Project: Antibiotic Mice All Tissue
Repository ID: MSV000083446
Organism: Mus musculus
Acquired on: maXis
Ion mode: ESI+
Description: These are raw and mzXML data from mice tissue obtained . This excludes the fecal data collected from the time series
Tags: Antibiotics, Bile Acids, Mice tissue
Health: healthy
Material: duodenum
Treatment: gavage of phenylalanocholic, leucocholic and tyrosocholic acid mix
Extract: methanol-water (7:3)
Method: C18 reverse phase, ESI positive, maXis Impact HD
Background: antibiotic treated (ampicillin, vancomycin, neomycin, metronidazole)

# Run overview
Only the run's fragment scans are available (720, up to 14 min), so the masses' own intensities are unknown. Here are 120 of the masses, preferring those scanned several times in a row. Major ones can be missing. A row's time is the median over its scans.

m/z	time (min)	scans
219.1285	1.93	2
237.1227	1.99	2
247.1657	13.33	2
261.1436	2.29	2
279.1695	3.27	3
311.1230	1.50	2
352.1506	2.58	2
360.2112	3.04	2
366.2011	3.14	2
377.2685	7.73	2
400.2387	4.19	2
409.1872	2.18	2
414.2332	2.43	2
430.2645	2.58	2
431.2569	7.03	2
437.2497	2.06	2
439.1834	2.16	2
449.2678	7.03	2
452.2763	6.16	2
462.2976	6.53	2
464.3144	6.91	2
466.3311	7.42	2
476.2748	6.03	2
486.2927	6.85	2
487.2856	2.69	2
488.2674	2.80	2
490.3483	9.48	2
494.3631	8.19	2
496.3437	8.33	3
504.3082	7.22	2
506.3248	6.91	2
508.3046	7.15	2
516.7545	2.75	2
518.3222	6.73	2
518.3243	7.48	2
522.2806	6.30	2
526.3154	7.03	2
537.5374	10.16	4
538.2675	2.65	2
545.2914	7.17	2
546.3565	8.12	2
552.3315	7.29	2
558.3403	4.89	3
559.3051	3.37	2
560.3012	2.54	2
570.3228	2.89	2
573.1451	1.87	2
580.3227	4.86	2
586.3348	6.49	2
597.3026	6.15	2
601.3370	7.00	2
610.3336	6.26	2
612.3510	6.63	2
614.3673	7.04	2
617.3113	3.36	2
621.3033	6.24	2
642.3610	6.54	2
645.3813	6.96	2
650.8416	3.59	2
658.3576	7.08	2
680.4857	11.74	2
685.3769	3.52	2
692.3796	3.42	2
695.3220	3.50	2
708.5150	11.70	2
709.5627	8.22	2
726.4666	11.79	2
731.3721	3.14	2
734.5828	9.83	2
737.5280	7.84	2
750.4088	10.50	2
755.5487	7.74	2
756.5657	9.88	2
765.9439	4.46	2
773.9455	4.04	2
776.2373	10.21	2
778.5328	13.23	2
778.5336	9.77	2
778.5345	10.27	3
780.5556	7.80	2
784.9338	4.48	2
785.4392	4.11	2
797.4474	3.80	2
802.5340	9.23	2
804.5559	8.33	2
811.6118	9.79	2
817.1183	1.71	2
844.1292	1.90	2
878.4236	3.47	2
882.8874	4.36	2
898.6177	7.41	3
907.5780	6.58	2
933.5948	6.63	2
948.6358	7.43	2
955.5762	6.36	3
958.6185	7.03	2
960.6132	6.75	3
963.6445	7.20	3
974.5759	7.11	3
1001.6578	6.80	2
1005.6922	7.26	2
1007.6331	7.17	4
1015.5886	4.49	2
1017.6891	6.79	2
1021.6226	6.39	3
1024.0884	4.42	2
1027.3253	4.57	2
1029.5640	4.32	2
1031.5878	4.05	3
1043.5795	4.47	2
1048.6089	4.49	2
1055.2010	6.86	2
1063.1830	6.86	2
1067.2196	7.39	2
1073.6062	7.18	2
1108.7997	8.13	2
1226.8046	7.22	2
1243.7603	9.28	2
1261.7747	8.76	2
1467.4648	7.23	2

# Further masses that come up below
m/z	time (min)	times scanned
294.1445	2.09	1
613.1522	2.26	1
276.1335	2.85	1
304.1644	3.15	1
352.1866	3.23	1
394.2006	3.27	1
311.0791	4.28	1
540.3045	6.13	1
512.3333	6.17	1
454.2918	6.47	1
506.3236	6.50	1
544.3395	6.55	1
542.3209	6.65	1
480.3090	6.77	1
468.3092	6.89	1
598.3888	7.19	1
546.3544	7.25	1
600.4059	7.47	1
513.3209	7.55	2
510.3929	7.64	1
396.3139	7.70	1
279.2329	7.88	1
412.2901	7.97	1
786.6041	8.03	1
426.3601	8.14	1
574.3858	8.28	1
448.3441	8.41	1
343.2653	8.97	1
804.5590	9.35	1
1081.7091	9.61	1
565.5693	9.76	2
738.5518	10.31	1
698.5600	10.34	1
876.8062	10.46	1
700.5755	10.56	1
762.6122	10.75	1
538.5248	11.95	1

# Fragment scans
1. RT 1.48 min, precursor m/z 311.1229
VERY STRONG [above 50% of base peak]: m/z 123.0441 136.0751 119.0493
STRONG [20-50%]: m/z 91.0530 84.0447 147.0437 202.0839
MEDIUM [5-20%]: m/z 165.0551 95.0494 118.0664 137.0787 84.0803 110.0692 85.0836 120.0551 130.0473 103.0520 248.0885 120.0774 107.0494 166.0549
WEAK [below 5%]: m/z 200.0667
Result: C14H18N2O6, seen as [M+H]+; assigned to Glutamyltyrosine, NC(CCC(=O)NC(Cc1ccc(O)cc1)C(=O)O)C(=O)O.
Candidates for C14H18N2O6 [M+H]+, with the chance of each:
- Glutamyltyrosine, NC(CCC(=O)NC(Cc1ccc(O)cc1)C(=O)O)C(=O)O: 91%
- none of these: 9%
Peaks:
- 84.0447 C4H6NO+
- 84.0803 C5H10N+
- 91.0530 C7H7+ benzyl/tropylium
- 95.0494 C6H7O+ from *c1ccc(O)cc1
- 103.0520 C3H7N2O2+
- 107.0494 C7H7O+ hydroxybenzyl
- 118.0664 C8H8N+
- 119.0493 C8H7O+
- 123.0441 C7H7O2+
- 136.0751 C8H10NO+ tyrosine immonium
- 147.0437 C9H7O2+
- 165.0551 C9H9O3+ from *C(Cc1ccc(O)cc1)C(=O)O

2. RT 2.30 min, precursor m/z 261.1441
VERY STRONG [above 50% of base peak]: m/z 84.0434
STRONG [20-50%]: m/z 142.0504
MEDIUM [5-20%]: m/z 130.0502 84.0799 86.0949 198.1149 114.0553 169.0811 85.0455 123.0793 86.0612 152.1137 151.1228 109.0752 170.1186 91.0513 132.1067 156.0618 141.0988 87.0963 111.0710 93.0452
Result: Likely CC(C)CC(NC(CCC(N)=O)C(=O)O)C(=O)O or a close isomer (C11H20N2O5, [M+H]+).
Peaks:
- 84.0434 C4H6NO+
- 84.0799 C5H10N+
- 86.0612 C4H8NO+
- 86.0949 C5H12N+
- 91.0513 C2H7N2O2+
- 93.0452 C5H5N2+
- 109.0752 C6H9N2+
- 114.0553 C5H8NO2+
- 123.0793 C8H11O+
- 130.0502 C5H8NO3+
- 142.0504 C6H8NO3+
- 151.1228 C9H15N2+
- 169.0811 C4H13N2O5+ (C7H8 lost)
- 170.1186 C9H16NO2+ (C2H5NO3 lost)

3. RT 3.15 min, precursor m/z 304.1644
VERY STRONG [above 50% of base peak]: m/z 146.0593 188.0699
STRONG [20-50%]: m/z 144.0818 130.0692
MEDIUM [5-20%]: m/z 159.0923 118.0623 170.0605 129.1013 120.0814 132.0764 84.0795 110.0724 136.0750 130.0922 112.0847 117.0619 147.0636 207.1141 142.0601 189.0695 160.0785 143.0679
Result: [M+H]+ of C16H21N3O3; a weak lead is Val-trp, CC(C)C(N)C(=O)NC(Cc1c[nH]c2ccccc12)C(=O)O or something close to it.
Peaks:
- 84.0795 C5H10N+
- 120.0814 C8H10N+
- 129.1013 C6H13N2O+
- 132.0764 C4H10N3O2+
- 136.0750 C8H10NO+
- 142.0601 C5H8N3O2+
- 144.0818 C10H10N+
- 146.0593 C9H8NO+
- 159.0923 C10H11N2+
- 170.0605 C11H8NO+
- 188.0699 C11H10NO2+
- 189.0695 C15H9+
- 207.1141 C11H15N2O2+ (C5H7NO lost)

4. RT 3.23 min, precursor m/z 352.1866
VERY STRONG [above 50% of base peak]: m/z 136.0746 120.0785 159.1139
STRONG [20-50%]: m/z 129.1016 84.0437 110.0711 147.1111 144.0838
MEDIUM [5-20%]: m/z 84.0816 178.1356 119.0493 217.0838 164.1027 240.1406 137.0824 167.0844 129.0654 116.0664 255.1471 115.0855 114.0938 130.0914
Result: [M+H]+ of C17H25N3O5; a weak lead is Val-Ser-Phe, CC(C)C(N)C(=O)NC(CO)C(=O)NC(Cc1ccccc1)C(=O)O or something close to it. A better scan would help confirm this.
Peaks:
- 84.0437 C4H6NO+
- 84.0816 C5H10N+
- 110.0711 C5H8N3+
- 115.0855 C5H11N2O+
- 119.0493 C8H7O+
- 129.0654 C5H9N2O2+
- 129.1016 C6H13N2O+
- 136.0746 C8H10NO+
- 137.0824 C5H13O4+
- 147.1111 C6H15N2O2+
- 159.1139 C7H15N2O2+
- 164.1027 C5H14N3O3+
- 167.0844 C13H11+
- 240.1406 C16H18NO+
- 255.1471 C16H19N2O+

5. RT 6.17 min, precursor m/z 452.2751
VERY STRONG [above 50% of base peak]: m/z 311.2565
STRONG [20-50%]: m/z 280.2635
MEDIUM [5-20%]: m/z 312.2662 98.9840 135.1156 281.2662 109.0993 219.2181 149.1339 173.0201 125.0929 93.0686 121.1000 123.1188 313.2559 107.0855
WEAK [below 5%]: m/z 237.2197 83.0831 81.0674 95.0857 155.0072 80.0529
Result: Fragments are those of a lysophosphatidylethanolamine. Mass fits LPE 16:1, C21H42NO7P, as [M+H]+.
Peaks:
- 93.0686 C7H9+
- 98.9840 H4O4P+
- 107.0855 C8H11+
- 109.0993 C8H13+
- 121.1000 C9H13+
- 135.1156 C10H15+
- 149.1339 C11H17+
- 173.0201 C3H10O6P+
- 237.2197 C16H29O+
- 280.2635 C18H34NO+
- 311.2565 C19H35O3+

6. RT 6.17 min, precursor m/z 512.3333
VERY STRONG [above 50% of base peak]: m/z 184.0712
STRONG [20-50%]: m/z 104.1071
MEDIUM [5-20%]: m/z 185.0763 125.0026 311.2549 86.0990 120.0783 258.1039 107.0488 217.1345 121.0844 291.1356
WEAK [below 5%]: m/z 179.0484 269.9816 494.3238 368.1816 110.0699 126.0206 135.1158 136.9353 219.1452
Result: A weak lead: LPC 16:0;O, C24H50NO8P, [M+H]+. A better scan would help confirm this.
Peaks:
- 104.1071 C5H14NO+
- 107.0488 C7H7O+
- 121.0844 C5H13O3+
- 135.1158 C10H15+
- 184.0712 C5H15NO4P+
- 311.2549 C19H35O3+
- 368.1816 C15H31NO7P+
- 494.3238 C24H49NO7P+ (H2O lost)

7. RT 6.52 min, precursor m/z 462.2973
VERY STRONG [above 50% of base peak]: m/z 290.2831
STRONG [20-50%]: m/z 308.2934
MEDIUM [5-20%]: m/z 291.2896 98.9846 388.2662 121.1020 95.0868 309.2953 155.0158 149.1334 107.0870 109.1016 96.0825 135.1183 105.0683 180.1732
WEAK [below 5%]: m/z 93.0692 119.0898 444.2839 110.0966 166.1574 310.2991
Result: Probably LPE O-18:3, C23H44NO6P, as [M+H]+.
Peaks:
- 93.0692 C7H9+
- 95.0868 C7H11+
- 96.0825 C6H10N+
- 98.9846 H4O4P+
- 105.0683 C8H9+
- 107.0870 C8H11+
- 109.1016 C8H13+
- 110.0966 C7H12N+
- 121.1020 C9H13+
- 135.1183 C10H15+
- 149.1334 C11H17+
- 166.1574 C11H20N+
- 180.1732 C12H22N+
- 290.2831 C20H36N+
- 308.2934 C20H38NO+
- 444.2839 C23H43NO5P+ (H2O lost)

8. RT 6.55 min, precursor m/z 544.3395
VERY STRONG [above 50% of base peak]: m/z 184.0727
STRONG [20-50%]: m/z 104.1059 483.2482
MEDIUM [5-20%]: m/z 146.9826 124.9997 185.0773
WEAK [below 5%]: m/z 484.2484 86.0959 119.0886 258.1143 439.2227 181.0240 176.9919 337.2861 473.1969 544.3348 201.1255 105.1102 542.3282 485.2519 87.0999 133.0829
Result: Probably LPC 20:4, C28H50NO7P, as [M+H]+.
Peaks:
- 86.0959 C5H12N+
- 104.1059 C5H14NO+
- 124.9997 C2H6O4P+
- 146.9826 C4H4O4P+
- 184.0727 C5H15NO4P+

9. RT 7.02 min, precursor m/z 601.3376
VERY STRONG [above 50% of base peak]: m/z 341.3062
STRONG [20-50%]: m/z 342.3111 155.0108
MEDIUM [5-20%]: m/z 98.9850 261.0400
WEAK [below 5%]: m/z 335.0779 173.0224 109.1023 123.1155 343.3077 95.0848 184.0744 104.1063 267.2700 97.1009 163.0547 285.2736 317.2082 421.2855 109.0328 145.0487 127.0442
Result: Probably LPI 18:0, C27H53O12P, as [M+H]+.
Peaks:
- 98.9850 H4O4P+
- 261.0400 C13H9O6+
- 341.3062 C21H41O3+

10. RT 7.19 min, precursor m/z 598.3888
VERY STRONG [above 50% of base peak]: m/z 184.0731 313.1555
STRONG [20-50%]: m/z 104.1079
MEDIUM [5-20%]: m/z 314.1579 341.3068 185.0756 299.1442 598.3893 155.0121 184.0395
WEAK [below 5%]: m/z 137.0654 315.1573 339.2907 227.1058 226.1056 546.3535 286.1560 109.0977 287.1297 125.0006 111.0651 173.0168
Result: Fragments are those of a lysophosphatidylcholine. Mass fits LPC 24:5, C32H56NO7P, as [M+H]+. The chain is known only by its carbons and double bonds.
Peaks:
- 104.1079 C5H14NO+
- 125.0006 C2H6O4P+
- 184.0395 C11H6NO2+
- 184.0731 C5H15NO4P+
- 226.1056 C11H16NO4+
- 287.1297 C17H19O4+
- 299.1442 C22H19O+
- 339.2907 C21H39O3+
- 341.3068 C21H41O3+
- 546.3535 C28H53NO7P+ (C4H4 lost)
- 598.3893 precursor

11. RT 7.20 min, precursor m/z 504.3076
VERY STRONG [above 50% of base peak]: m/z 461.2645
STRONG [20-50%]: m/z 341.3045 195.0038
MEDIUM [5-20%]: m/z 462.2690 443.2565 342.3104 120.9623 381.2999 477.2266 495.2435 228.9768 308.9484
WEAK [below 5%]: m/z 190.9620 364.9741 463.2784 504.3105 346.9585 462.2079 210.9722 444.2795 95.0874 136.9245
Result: [M+Na]+ of C23H48NO7P. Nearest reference: LPE 18:0; the fit is partial.
Peaks:
- 341.3045 C21H41O3+
- 443.2565 C21H41NaO6P+ (C2H7NO lost)
- 461.2645 C21H43NaO7P+ (C2H5N lost)
- 504.3105 precursor

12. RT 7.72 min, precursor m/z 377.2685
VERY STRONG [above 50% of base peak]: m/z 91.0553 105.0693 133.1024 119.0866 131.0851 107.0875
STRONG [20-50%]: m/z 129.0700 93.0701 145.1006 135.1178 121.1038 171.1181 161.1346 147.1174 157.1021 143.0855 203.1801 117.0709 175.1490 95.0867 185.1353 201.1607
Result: Probably MG 18:2, C21H38O4, as [M+Na]+. Another ion of the same compound would help confirm this.
Peaks:
- 91.0553 C7H7+
- 93.0701 C7H9+
- 95.0867 C7H11+
- 117.0709 C9H9+
- 119.0866 C9H11+
- 129.0700 C10H9+
- 131.0851 C10H11+
- 133.1024 C10H13+
- 135.1178 C10H15+
- 143.0855 C11H11+
- 145.1006 C11H13+
- 147.1174 C11H15+
- 157.1021 C12H13+
- 171.1181 C13H15+
- 175.1490 C13H19+
- 203.1801 C15H23+

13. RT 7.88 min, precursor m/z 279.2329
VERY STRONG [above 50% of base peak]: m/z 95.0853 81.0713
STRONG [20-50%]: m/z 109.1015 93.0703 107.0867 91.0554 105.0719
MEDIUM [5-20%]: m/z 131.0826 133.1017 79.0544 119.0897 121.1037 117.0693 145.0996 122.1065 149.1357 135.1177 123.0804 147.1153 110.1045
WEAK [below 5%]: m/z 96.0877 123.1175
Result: Probably FA 18:3, C18H30O2, as [M+H]+.
Peaks:
- 79.0544 C6H7+
- 81.0713 C6H9+
- 91.0554 C7H7+
- 93.0703 C7H9+
- 95.0853 C7H11+
- 107.0867 C8H11+
- 109.1015 C8H13+
- 117.0693 C9H9+
- 123.0804 C8H11O+
- 123.1175 C9H15+
- 133.1017 C10H13+
- 135.1177 C10H15+
- 145.0996 C11H13+
- 147.1153 C11H15+

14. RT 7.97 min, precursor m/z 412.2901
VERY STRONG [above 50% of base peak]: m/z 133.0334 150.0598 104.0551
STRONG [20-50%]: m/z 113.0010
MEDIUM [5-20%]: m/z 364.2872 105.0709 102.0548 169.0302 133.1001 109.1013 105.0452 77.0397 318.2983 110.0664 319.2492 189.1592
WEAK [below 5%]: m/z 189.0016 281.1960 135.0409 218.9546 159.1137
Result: Probably FA 18:2 amide of methionine, C23H41NO3S, as [M+H]+.
Peaks:
- 77.0397 C6H5+
- 102.0548 C4H8NO2+
- 105.0709 C8H9+
- 109.1013 C8H13+
- 133.0334 C5H9O2S+
- 133.1001 C10H13+
- 150.0598 C5H12NO2S+
- 281.1960 C17H29OS+

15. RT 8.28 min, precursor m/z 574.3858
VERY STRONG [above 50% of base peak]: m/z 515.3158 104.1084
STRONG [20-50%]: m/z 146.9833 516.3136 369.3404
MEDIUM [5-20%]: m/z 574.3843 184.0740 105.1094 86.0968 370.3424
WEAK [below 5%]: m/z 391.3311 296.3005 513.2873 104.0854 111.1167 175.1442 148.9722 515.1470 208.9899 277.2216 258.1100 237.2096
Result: Probably PC O-20:0, C28H58NO7P, as [M+Na]+. Another ion of the same compound would help confirm this.
Peaks:
- 86.0968 C5H12N+
- 104.1084 C5H14NO+
- 515.3158 C25H49NaO7P+ (C3H9N lost)
- 574.3843 precursor

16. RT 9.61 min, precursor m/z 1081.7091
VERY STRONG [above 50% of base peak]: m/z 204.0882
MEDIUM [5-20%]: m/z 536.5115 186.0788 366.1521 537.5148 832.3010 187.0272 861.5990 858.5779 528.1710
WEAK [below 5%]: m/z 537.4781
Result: [M+H]+ of C54H100N2O19; a weak lead is GA2 t18:0/16:1, CCCCCCCCCC=CCCCCC(=O)NC(COC1OC(CO)C(OC2OC(CO)C(OC3OC(CO)C(O)C(O)C3NC(C)=O)C(O)C2O)C(O)C1O)C(O)C(O)CCCCCCCCCCCCCC or something close to it.
Peaks:
- 204.0882 C8H14NO5+
- 858.5779 C42H84NO16+

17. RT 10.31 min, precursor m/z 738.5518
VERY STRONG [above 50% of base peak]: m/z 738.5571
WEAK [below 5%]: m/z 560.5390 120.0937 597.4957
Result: [M+Na]+ of HexCer 34:1;O3, C40H77NO9. Another ion of the same compound would help confirm this.

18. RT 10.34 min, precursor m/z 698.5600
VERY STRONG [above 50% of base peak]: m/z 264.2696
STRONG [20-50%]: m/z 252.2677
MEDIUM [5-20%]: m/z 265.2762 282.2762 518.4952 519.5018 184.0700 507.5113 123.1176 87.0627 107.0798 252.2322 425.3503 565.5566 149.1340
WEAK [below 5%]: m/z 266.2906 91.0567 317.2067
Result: hexosylceramide; HexCer 18:1;O2/16:1; C40H75NO8; [M+H]+. Double-bond positions are not determined.
Peaks:
- 123.1176 C9H15+
- 149.1340 C11H17+
- 252.2322 C16H30NO+
- 252.2677 C17H34N+
- 264.2696 C18H34N+
- 282.2762 C18H36NO+
- 507.5113 C34H67O2+
- 518.4952 C34H64NO2+
- 565.5566 C37H73O3+

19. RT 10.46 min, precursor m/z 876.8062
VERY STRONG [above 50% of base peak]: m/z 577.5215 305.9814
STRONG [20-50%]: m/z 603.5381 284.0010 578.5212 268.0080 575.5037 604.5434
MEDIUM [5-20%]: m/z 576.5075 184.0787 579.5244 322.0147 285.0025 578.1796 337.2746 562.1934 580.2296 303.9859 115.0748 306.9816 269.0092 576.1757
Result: Lipid: TG 52:2 (C55H102O6, [M+NH4]+). Only the total of carbons and double bonds is known.
Peaks:
- 115.0748 C6H11O2+
- 337.2746 C21H37O3+
- 575.5037 C37H67O4+
- 577.5215 C37H69O4+
- 603.5381 C39H71O4+

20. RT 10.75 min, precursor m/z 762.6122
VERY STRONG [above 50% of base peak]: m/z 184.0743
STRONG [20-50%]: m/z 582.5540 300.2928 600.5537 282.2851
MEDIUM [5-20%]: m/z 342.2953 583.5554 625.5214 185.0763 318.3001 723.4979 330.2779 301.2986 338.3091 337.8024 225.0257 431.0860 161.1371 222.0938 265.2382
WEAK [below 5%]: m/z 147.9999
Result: [M+H]+ of C42H83NO10. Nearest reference: HexCer 36:0;O4; the fit is partial.
Peaks:
- 300.2928 C18H38NO2+
- 318.3001 C18H40NO3+
- 582.5540 C40H72NO+
- 600.5537 C36H74NO5+

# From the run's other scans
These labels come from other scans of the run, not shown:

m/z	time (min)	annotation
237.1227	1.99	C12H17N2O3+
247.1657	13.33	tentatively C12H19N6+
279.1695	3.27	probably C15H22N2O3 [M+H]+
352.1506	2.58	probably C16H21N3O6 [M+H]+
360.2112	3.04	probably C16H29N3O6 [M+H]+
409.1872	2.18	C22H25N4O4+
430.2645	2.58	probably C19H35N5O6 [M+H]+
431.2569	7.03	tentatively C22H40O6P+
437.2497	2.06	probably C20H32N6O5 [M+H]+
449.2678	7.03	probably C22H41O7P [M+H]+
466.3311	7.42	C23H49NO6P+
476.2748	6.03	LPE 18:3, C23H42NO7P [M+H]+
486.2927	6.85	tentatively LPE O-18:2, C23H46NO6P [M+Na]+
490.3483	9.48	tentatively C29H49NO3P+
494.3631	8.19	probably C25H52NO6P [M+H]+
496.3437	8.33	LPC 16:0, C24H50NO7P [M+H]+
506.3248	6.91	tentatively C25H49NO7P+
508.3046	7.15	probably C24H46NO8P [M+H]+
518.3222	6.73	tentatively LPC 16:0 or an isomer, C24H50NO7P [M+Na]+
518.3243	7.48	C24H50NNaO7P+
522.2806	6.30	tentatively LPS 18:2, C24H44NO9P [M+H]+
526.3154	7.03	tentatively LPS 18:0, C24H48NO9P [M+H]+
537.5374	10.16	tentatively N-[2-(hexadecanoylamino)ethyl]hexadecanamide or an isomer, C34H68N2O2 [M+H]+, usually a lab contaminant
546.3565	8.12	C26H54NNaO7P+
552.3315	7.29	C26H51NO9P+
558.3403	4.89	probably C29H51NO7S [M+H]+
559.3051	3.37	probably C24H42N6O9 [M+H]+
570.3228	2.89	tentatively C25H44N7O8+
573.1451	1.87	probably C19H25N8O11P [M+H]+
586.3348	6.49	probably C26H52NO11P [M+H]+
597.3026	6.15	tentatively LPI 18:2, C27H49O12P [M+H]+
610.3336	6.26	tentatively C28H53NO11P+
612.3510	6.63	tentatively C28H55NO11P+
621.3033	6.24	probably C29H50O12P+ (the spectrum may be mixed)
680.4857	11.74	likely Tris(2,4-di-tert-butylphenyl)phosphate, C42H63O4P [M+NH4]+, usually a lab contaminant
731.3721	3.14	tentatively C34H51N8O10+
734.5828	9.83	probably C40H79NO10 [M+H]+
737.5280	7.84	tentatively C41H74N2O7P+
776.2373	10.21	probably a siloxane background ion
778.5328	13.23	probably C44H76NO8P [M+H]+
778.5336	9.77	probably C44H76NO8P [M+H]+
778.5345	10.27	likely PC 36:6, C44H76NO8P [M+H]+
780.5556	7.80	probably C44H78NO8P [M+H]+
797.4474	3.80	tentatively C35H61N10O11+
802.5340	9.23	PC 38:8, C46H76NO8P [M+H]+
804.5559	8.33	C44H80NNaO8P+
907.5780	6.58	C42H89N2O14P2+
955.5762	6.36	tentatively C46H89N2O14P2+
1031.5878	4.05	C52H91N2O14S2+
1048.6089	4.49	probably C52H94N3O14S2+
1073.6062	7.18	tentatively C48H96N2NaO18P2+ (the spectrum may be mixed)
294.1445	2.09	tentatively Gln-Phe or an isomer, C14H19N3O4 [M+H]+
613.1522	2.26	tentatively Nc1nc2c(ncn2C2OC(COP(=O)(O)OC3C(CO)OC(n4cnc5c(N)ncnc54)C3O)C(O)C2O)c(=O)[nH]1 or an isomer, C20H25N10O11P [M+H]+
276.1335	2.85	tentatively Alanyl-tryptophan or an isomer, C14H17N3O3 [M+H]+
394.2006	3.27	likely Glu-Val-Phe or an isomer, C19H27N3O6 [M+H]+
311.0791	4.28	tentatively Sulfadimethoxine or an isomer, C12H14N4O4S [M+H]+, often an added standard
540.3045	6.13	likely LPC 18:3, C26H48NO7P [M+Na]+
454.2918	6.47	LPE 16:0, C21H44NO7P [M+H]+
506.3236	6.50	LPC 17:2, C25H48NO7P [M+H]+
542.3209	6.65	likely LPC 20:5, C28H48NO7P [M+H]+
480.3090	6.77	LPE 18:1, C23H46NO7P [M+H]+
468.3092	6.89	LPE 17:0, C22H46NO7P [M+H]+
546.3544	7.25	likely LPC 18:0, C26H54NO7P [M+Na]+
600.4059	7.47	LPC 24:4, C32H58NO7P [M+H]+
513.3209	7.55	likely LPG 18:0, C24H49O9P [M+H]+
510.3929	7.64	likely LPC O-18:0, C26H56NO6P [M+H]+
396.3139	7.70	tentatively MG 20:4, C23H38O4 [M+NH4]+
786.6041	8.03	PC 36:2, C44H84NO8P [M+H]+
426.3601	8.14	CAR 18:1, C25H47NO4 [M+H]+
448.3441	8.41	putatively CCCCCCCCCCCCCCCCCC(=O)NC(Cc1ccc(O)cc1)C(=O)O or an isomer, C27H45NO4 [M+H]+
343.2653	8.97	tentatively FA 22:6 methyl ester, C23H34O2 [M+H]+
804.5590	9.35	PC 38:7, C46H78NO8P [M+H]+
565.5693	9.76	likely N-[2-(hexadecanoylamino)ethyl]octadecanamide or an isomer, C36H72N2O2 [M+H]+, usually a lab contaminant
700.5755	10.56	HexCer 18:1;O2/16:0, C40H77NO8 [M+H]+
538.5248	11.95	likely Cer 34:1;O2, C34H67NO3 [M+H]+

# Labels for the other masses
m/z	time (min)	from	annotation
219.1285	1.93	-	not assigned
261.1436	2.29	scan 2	likely CC(C)CC(NC(CCC(N)=O)C(=O)O)C(=O)O or an isomer, C11H20N2O5 [M+H]+
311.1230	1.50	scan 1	Glutamyltyrosine, C14H18N2O6 [M+H]+
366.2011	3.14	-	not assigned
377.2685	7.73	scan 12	likely MG 18:2, C21H38O4 [M+Na]+
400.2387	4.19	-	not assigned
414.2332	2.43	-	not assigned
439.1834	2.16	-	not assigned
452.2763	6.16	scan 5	LPE 16:1, C21H42NO7P [M+H]+
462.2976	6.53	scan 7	likely LPE O-18:3, C23H44NO6P [M+H]+
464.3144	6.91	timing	probably [M+H]+ of the molecule that gives 486.2927 (tentatively LPE O-18:2)
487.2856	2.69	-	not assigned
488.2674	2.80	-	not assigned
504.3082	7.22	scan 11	tentatively LPE 18:0 or an isomer, C23H48NO7P [M+Na]+
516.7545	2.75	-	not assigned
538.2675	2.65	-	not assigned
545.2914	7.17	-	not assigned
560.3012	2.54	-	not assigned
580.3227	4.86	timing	probably [M+Na]+ of the molecule that gives 558.3403 (C29H51NO7S)
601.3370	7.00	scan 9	likely LPI 18:0, C27H53O12P [M+H]+
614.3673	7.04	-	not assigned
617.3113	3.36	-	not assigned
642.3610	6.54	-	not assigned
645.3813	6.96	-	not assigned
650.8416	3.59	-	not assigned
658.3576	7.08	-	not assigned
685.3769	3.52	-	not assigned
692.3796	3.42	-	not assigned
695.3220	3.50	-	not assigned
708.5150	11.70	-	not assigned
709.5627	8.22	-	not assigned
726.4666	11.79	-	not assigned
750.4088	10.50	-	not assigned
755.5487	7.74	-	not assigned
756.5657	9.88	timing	probably [M+Na]+ of the molecule that gives 734.5828 (C40H79NO10)
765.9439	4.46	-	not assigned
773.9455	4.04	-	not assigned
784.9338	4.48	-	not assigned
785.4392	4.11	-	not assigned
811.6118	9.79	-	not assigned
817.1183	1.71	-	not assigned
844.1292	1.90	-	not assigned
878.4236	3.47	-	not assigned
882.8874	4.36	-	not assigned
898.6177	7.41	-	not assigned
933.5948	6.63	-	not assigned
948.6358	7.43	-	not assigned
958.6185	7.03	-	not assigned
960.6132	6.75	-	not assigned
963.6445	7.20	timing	probably [2M+H]+ of the molecule that gives 504.3082 (tentatively LPE 18:0 or an isomer)
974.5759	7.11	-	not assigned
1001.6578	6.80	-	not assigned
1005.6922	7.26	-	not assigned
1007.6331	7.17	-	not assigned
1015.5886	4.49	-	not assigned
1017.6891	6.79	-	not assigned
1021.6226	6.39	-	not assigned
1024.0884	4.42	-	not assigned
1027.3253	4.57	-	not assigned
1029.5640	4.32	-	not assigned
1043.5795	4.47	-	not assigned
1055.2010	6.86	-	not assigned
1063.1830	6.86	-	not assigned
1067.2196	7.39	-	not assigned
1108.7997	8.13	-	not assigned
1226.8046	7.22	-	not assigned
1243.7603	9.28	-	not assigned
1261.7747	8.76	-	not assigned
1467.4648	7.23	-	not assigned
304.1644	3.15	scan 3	tentatively Val-trp or an isomer, C16H21N3O3 [M+H]+
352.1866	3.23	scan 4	tentatively Val-Ser-Phe or an isomer, C17H25N3O5 [M+H]+
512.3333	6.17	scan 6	tentatively LPC 16:0;O, C24H50NO8P [M+H]+
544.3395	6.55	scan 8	likely LPC 20:4, C28H50NO7P [M+H]+
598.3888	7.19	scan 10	LPC 24:5, C32H56NO7P [M+H]+
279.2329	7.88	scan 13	likely FA 18:3, C18H30O2 [M+H]+
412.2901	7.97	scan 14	likely FA 18:2 amide of methionine, C23H41NO3S [M+H]+
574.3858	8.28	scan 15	likely PC O-20:0, C28H58NO7P [M+Na]+
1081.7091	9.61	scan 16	tentatively GA2 t18:0/16:1 or an isomer, C54H100N2O19 [M+H]+
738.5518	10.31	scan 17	likely HexCer 34:1;O3, C40H77NO9 [M+Na]+
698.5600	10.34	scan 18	HexCer 18:1;O2/16:1, C40H75NO8 [M+H]+
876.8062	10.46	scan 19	TG 52:2, C55H102O6 [M+NH4]+
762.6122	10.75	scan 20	tentatively HexCer 36:0;O4 or an isomer, C42H83NO10 [M+H]+

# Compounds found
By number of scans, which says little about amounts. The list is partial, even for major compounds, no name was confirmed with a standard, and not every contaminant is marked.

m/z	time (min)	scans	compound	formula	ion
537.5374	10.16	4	tentatively N-[2-(hexadecanoylamino)ethyl]hexadecanamide or an isomer, usually a lab contaminant	C34H68N2O2	[M+H]+
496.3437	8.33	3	LPC 16:0	C24H50NO7P	[M+H]+
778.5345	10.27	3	likely PC 36:6	C44H76NO8P	[M+H]+
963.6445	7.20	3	tentatively LPE 18:0 or an isomer	C23H48NO7P	probably [2M+H]+
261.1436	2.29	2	likely CC(C)CC(NC(CCC(N)=O)C(=O)O)C(=O)O or an isomer	C11H20N2O5	[M+H]+
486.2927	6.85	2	tentatively LPE O-18:2	C23H46NO6P	[M+Na]+
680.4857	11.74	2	likely Tris(2,4-di-tert-butylphenyl)phosphate, usually a lab contaminant	C42H63O4P	[M+NH4]+
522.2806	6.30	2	tentatively LPS 18:2	C24H44NO9P	[M+H]+
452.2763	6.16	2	LPE 16:1	C21H42NO7P	[M+H]+
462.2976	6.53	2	likely LPE O-18:3	C23H44NO6P	[M+H]+
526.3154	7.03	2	tentatively LPS 18:0	C24H48NO9P	[M+H]+
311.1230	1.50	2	Glutamyltyrosine	C14H18N2O6	[M+H]+
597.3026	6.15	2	tentatively LPI 18:2	C27H49O12P	[M+H]+
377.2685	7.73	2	likely MG 18:2	C21H38O4	[M+Na]+
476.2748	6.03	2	LPE 18:3	C23H42NO7P	[M+H]+
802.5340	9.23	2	PC 38:8	C46H76NO8P	[M+H]+
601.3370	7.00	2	likely LPI 18:0	C27H53O12P	[M+H]+
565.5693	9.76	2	likely N-[2-(hexadecanoylamino)ethyl]octadecanamide or an isomer, usually a lab contaminant	C36H72N2O2	[M+H]+
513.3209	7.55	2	likely LPG 18:0	C24H49O9P	[M+H]+
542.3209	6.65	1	likely LPC 20:5	C28H48NO7P	[M+H]+
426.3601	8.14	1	CAR 18:1	C25H47NO4	[M+H]+
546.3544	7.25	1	likely LPC 18:0	C26H54NO7P	[M+Na]+
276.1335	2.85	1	tentatively Alanyl-tryptophan or an isomer	C14H17N3O3	[M+H]+
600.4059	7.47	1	LPC 24:4	C32H58NO7P	[M+H]+
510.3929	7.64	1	likely LPC O-18:0	C26H56NO6P	[M+H]+
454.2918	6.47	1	LPE 16:0	C21H44NO7P	[M+H]+
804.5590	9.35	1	PC 38:7	C46H78NO8P	[M+H]+
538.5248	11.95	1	likely Cer 34:1;O2	C34H67NO3	[M+H]+
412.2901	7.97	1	likely FA 18:2 amide of methionine	C23H41NO3S	[M+H]+
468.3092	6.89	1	LPE 17:0	C22H46NO7P	[M+H]+
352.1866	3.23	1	tentatively Val-Ser-Phe or an isomer	C17H25N3O5	[M+H]+
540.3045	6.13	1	likely LPC 18:3	C26H48NO7P	[M+Na]+
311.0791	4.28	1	tentatively Sulfadimethoxine or an isomer, often an added standard	C12H14N4O4S	[M+H]+
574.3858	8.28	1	likely PC O-20:0	C28H58NO7P	[M+Na]+
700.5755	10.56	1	HexCer 18:1;O2/16:0	C40H77NO8	[M+H]+
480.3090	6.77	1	LPE 18:1	C23H46NO7P	[M+H]+
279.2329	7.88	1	likely FA 18:3	C18H30O2	[M+H]+
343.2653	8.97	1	tentatively FA 22:6 methyl ester	C23H34O2	[M+H]+
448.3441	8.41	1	putatively CCCCCCCCCCCCCCCCCC(=O)NC(Cc1ccc(O)cc1)C(=O)O or an isomer	C27H45NO4	[M+H]+
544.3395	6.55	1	likely LPC 20:4	C28H50NO7P	[M+H]+
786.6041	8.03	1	PC 36:2	C44H84NO8P	[M+H]+
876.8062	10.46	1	TG 52:2	C55H102O6	[M+NH4]+
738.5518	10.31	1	likely HexCer 34:1;O3	C40H77NO9	[M+Na]+
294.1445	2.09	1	tentatively Gln-Phe or an isomer	C14H19N3O4	[M+H]+
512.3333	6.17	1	tentatively LPC 16:0;O	C24H50NO8P	[M+H]+
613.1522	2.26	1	tentatively Nc1nc2c(ncn2C2OC(COP(=O)(O)OC3C(CO)OC(n4cnc5c(N)ncnc54)C3O)C(O)C2O)c(=O)[nH]1 or an isomer	C20H25N10O11P	[M+H]+
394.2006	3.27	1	likely Glu-Val-Phe or an isomer	C19H27N3O6	[M+H]+
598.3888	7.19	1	LPC 24:5	C32H56NO7P	[M+H]+
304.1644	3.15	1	tentatively Val-trp or an isomer	C16H21N3O3	[M+H]+
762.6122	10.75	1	tentatively HexCer 36:0;O4 or an isomer	C42H83NO10	[M+H]+
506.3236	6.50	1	LPC 17:2	C25H48NO7P	[M+H]+
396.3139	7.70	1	tentatively MG 20:4	C23H38O4	[M+NH4]+
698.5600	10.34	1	HexCer 18:1;O2/16:1	C40H75NO8	[M+H]+
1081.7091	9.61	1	tentatively GA2 t18:0/16:1 or an isomer	C54H100N2O19	[M+H]+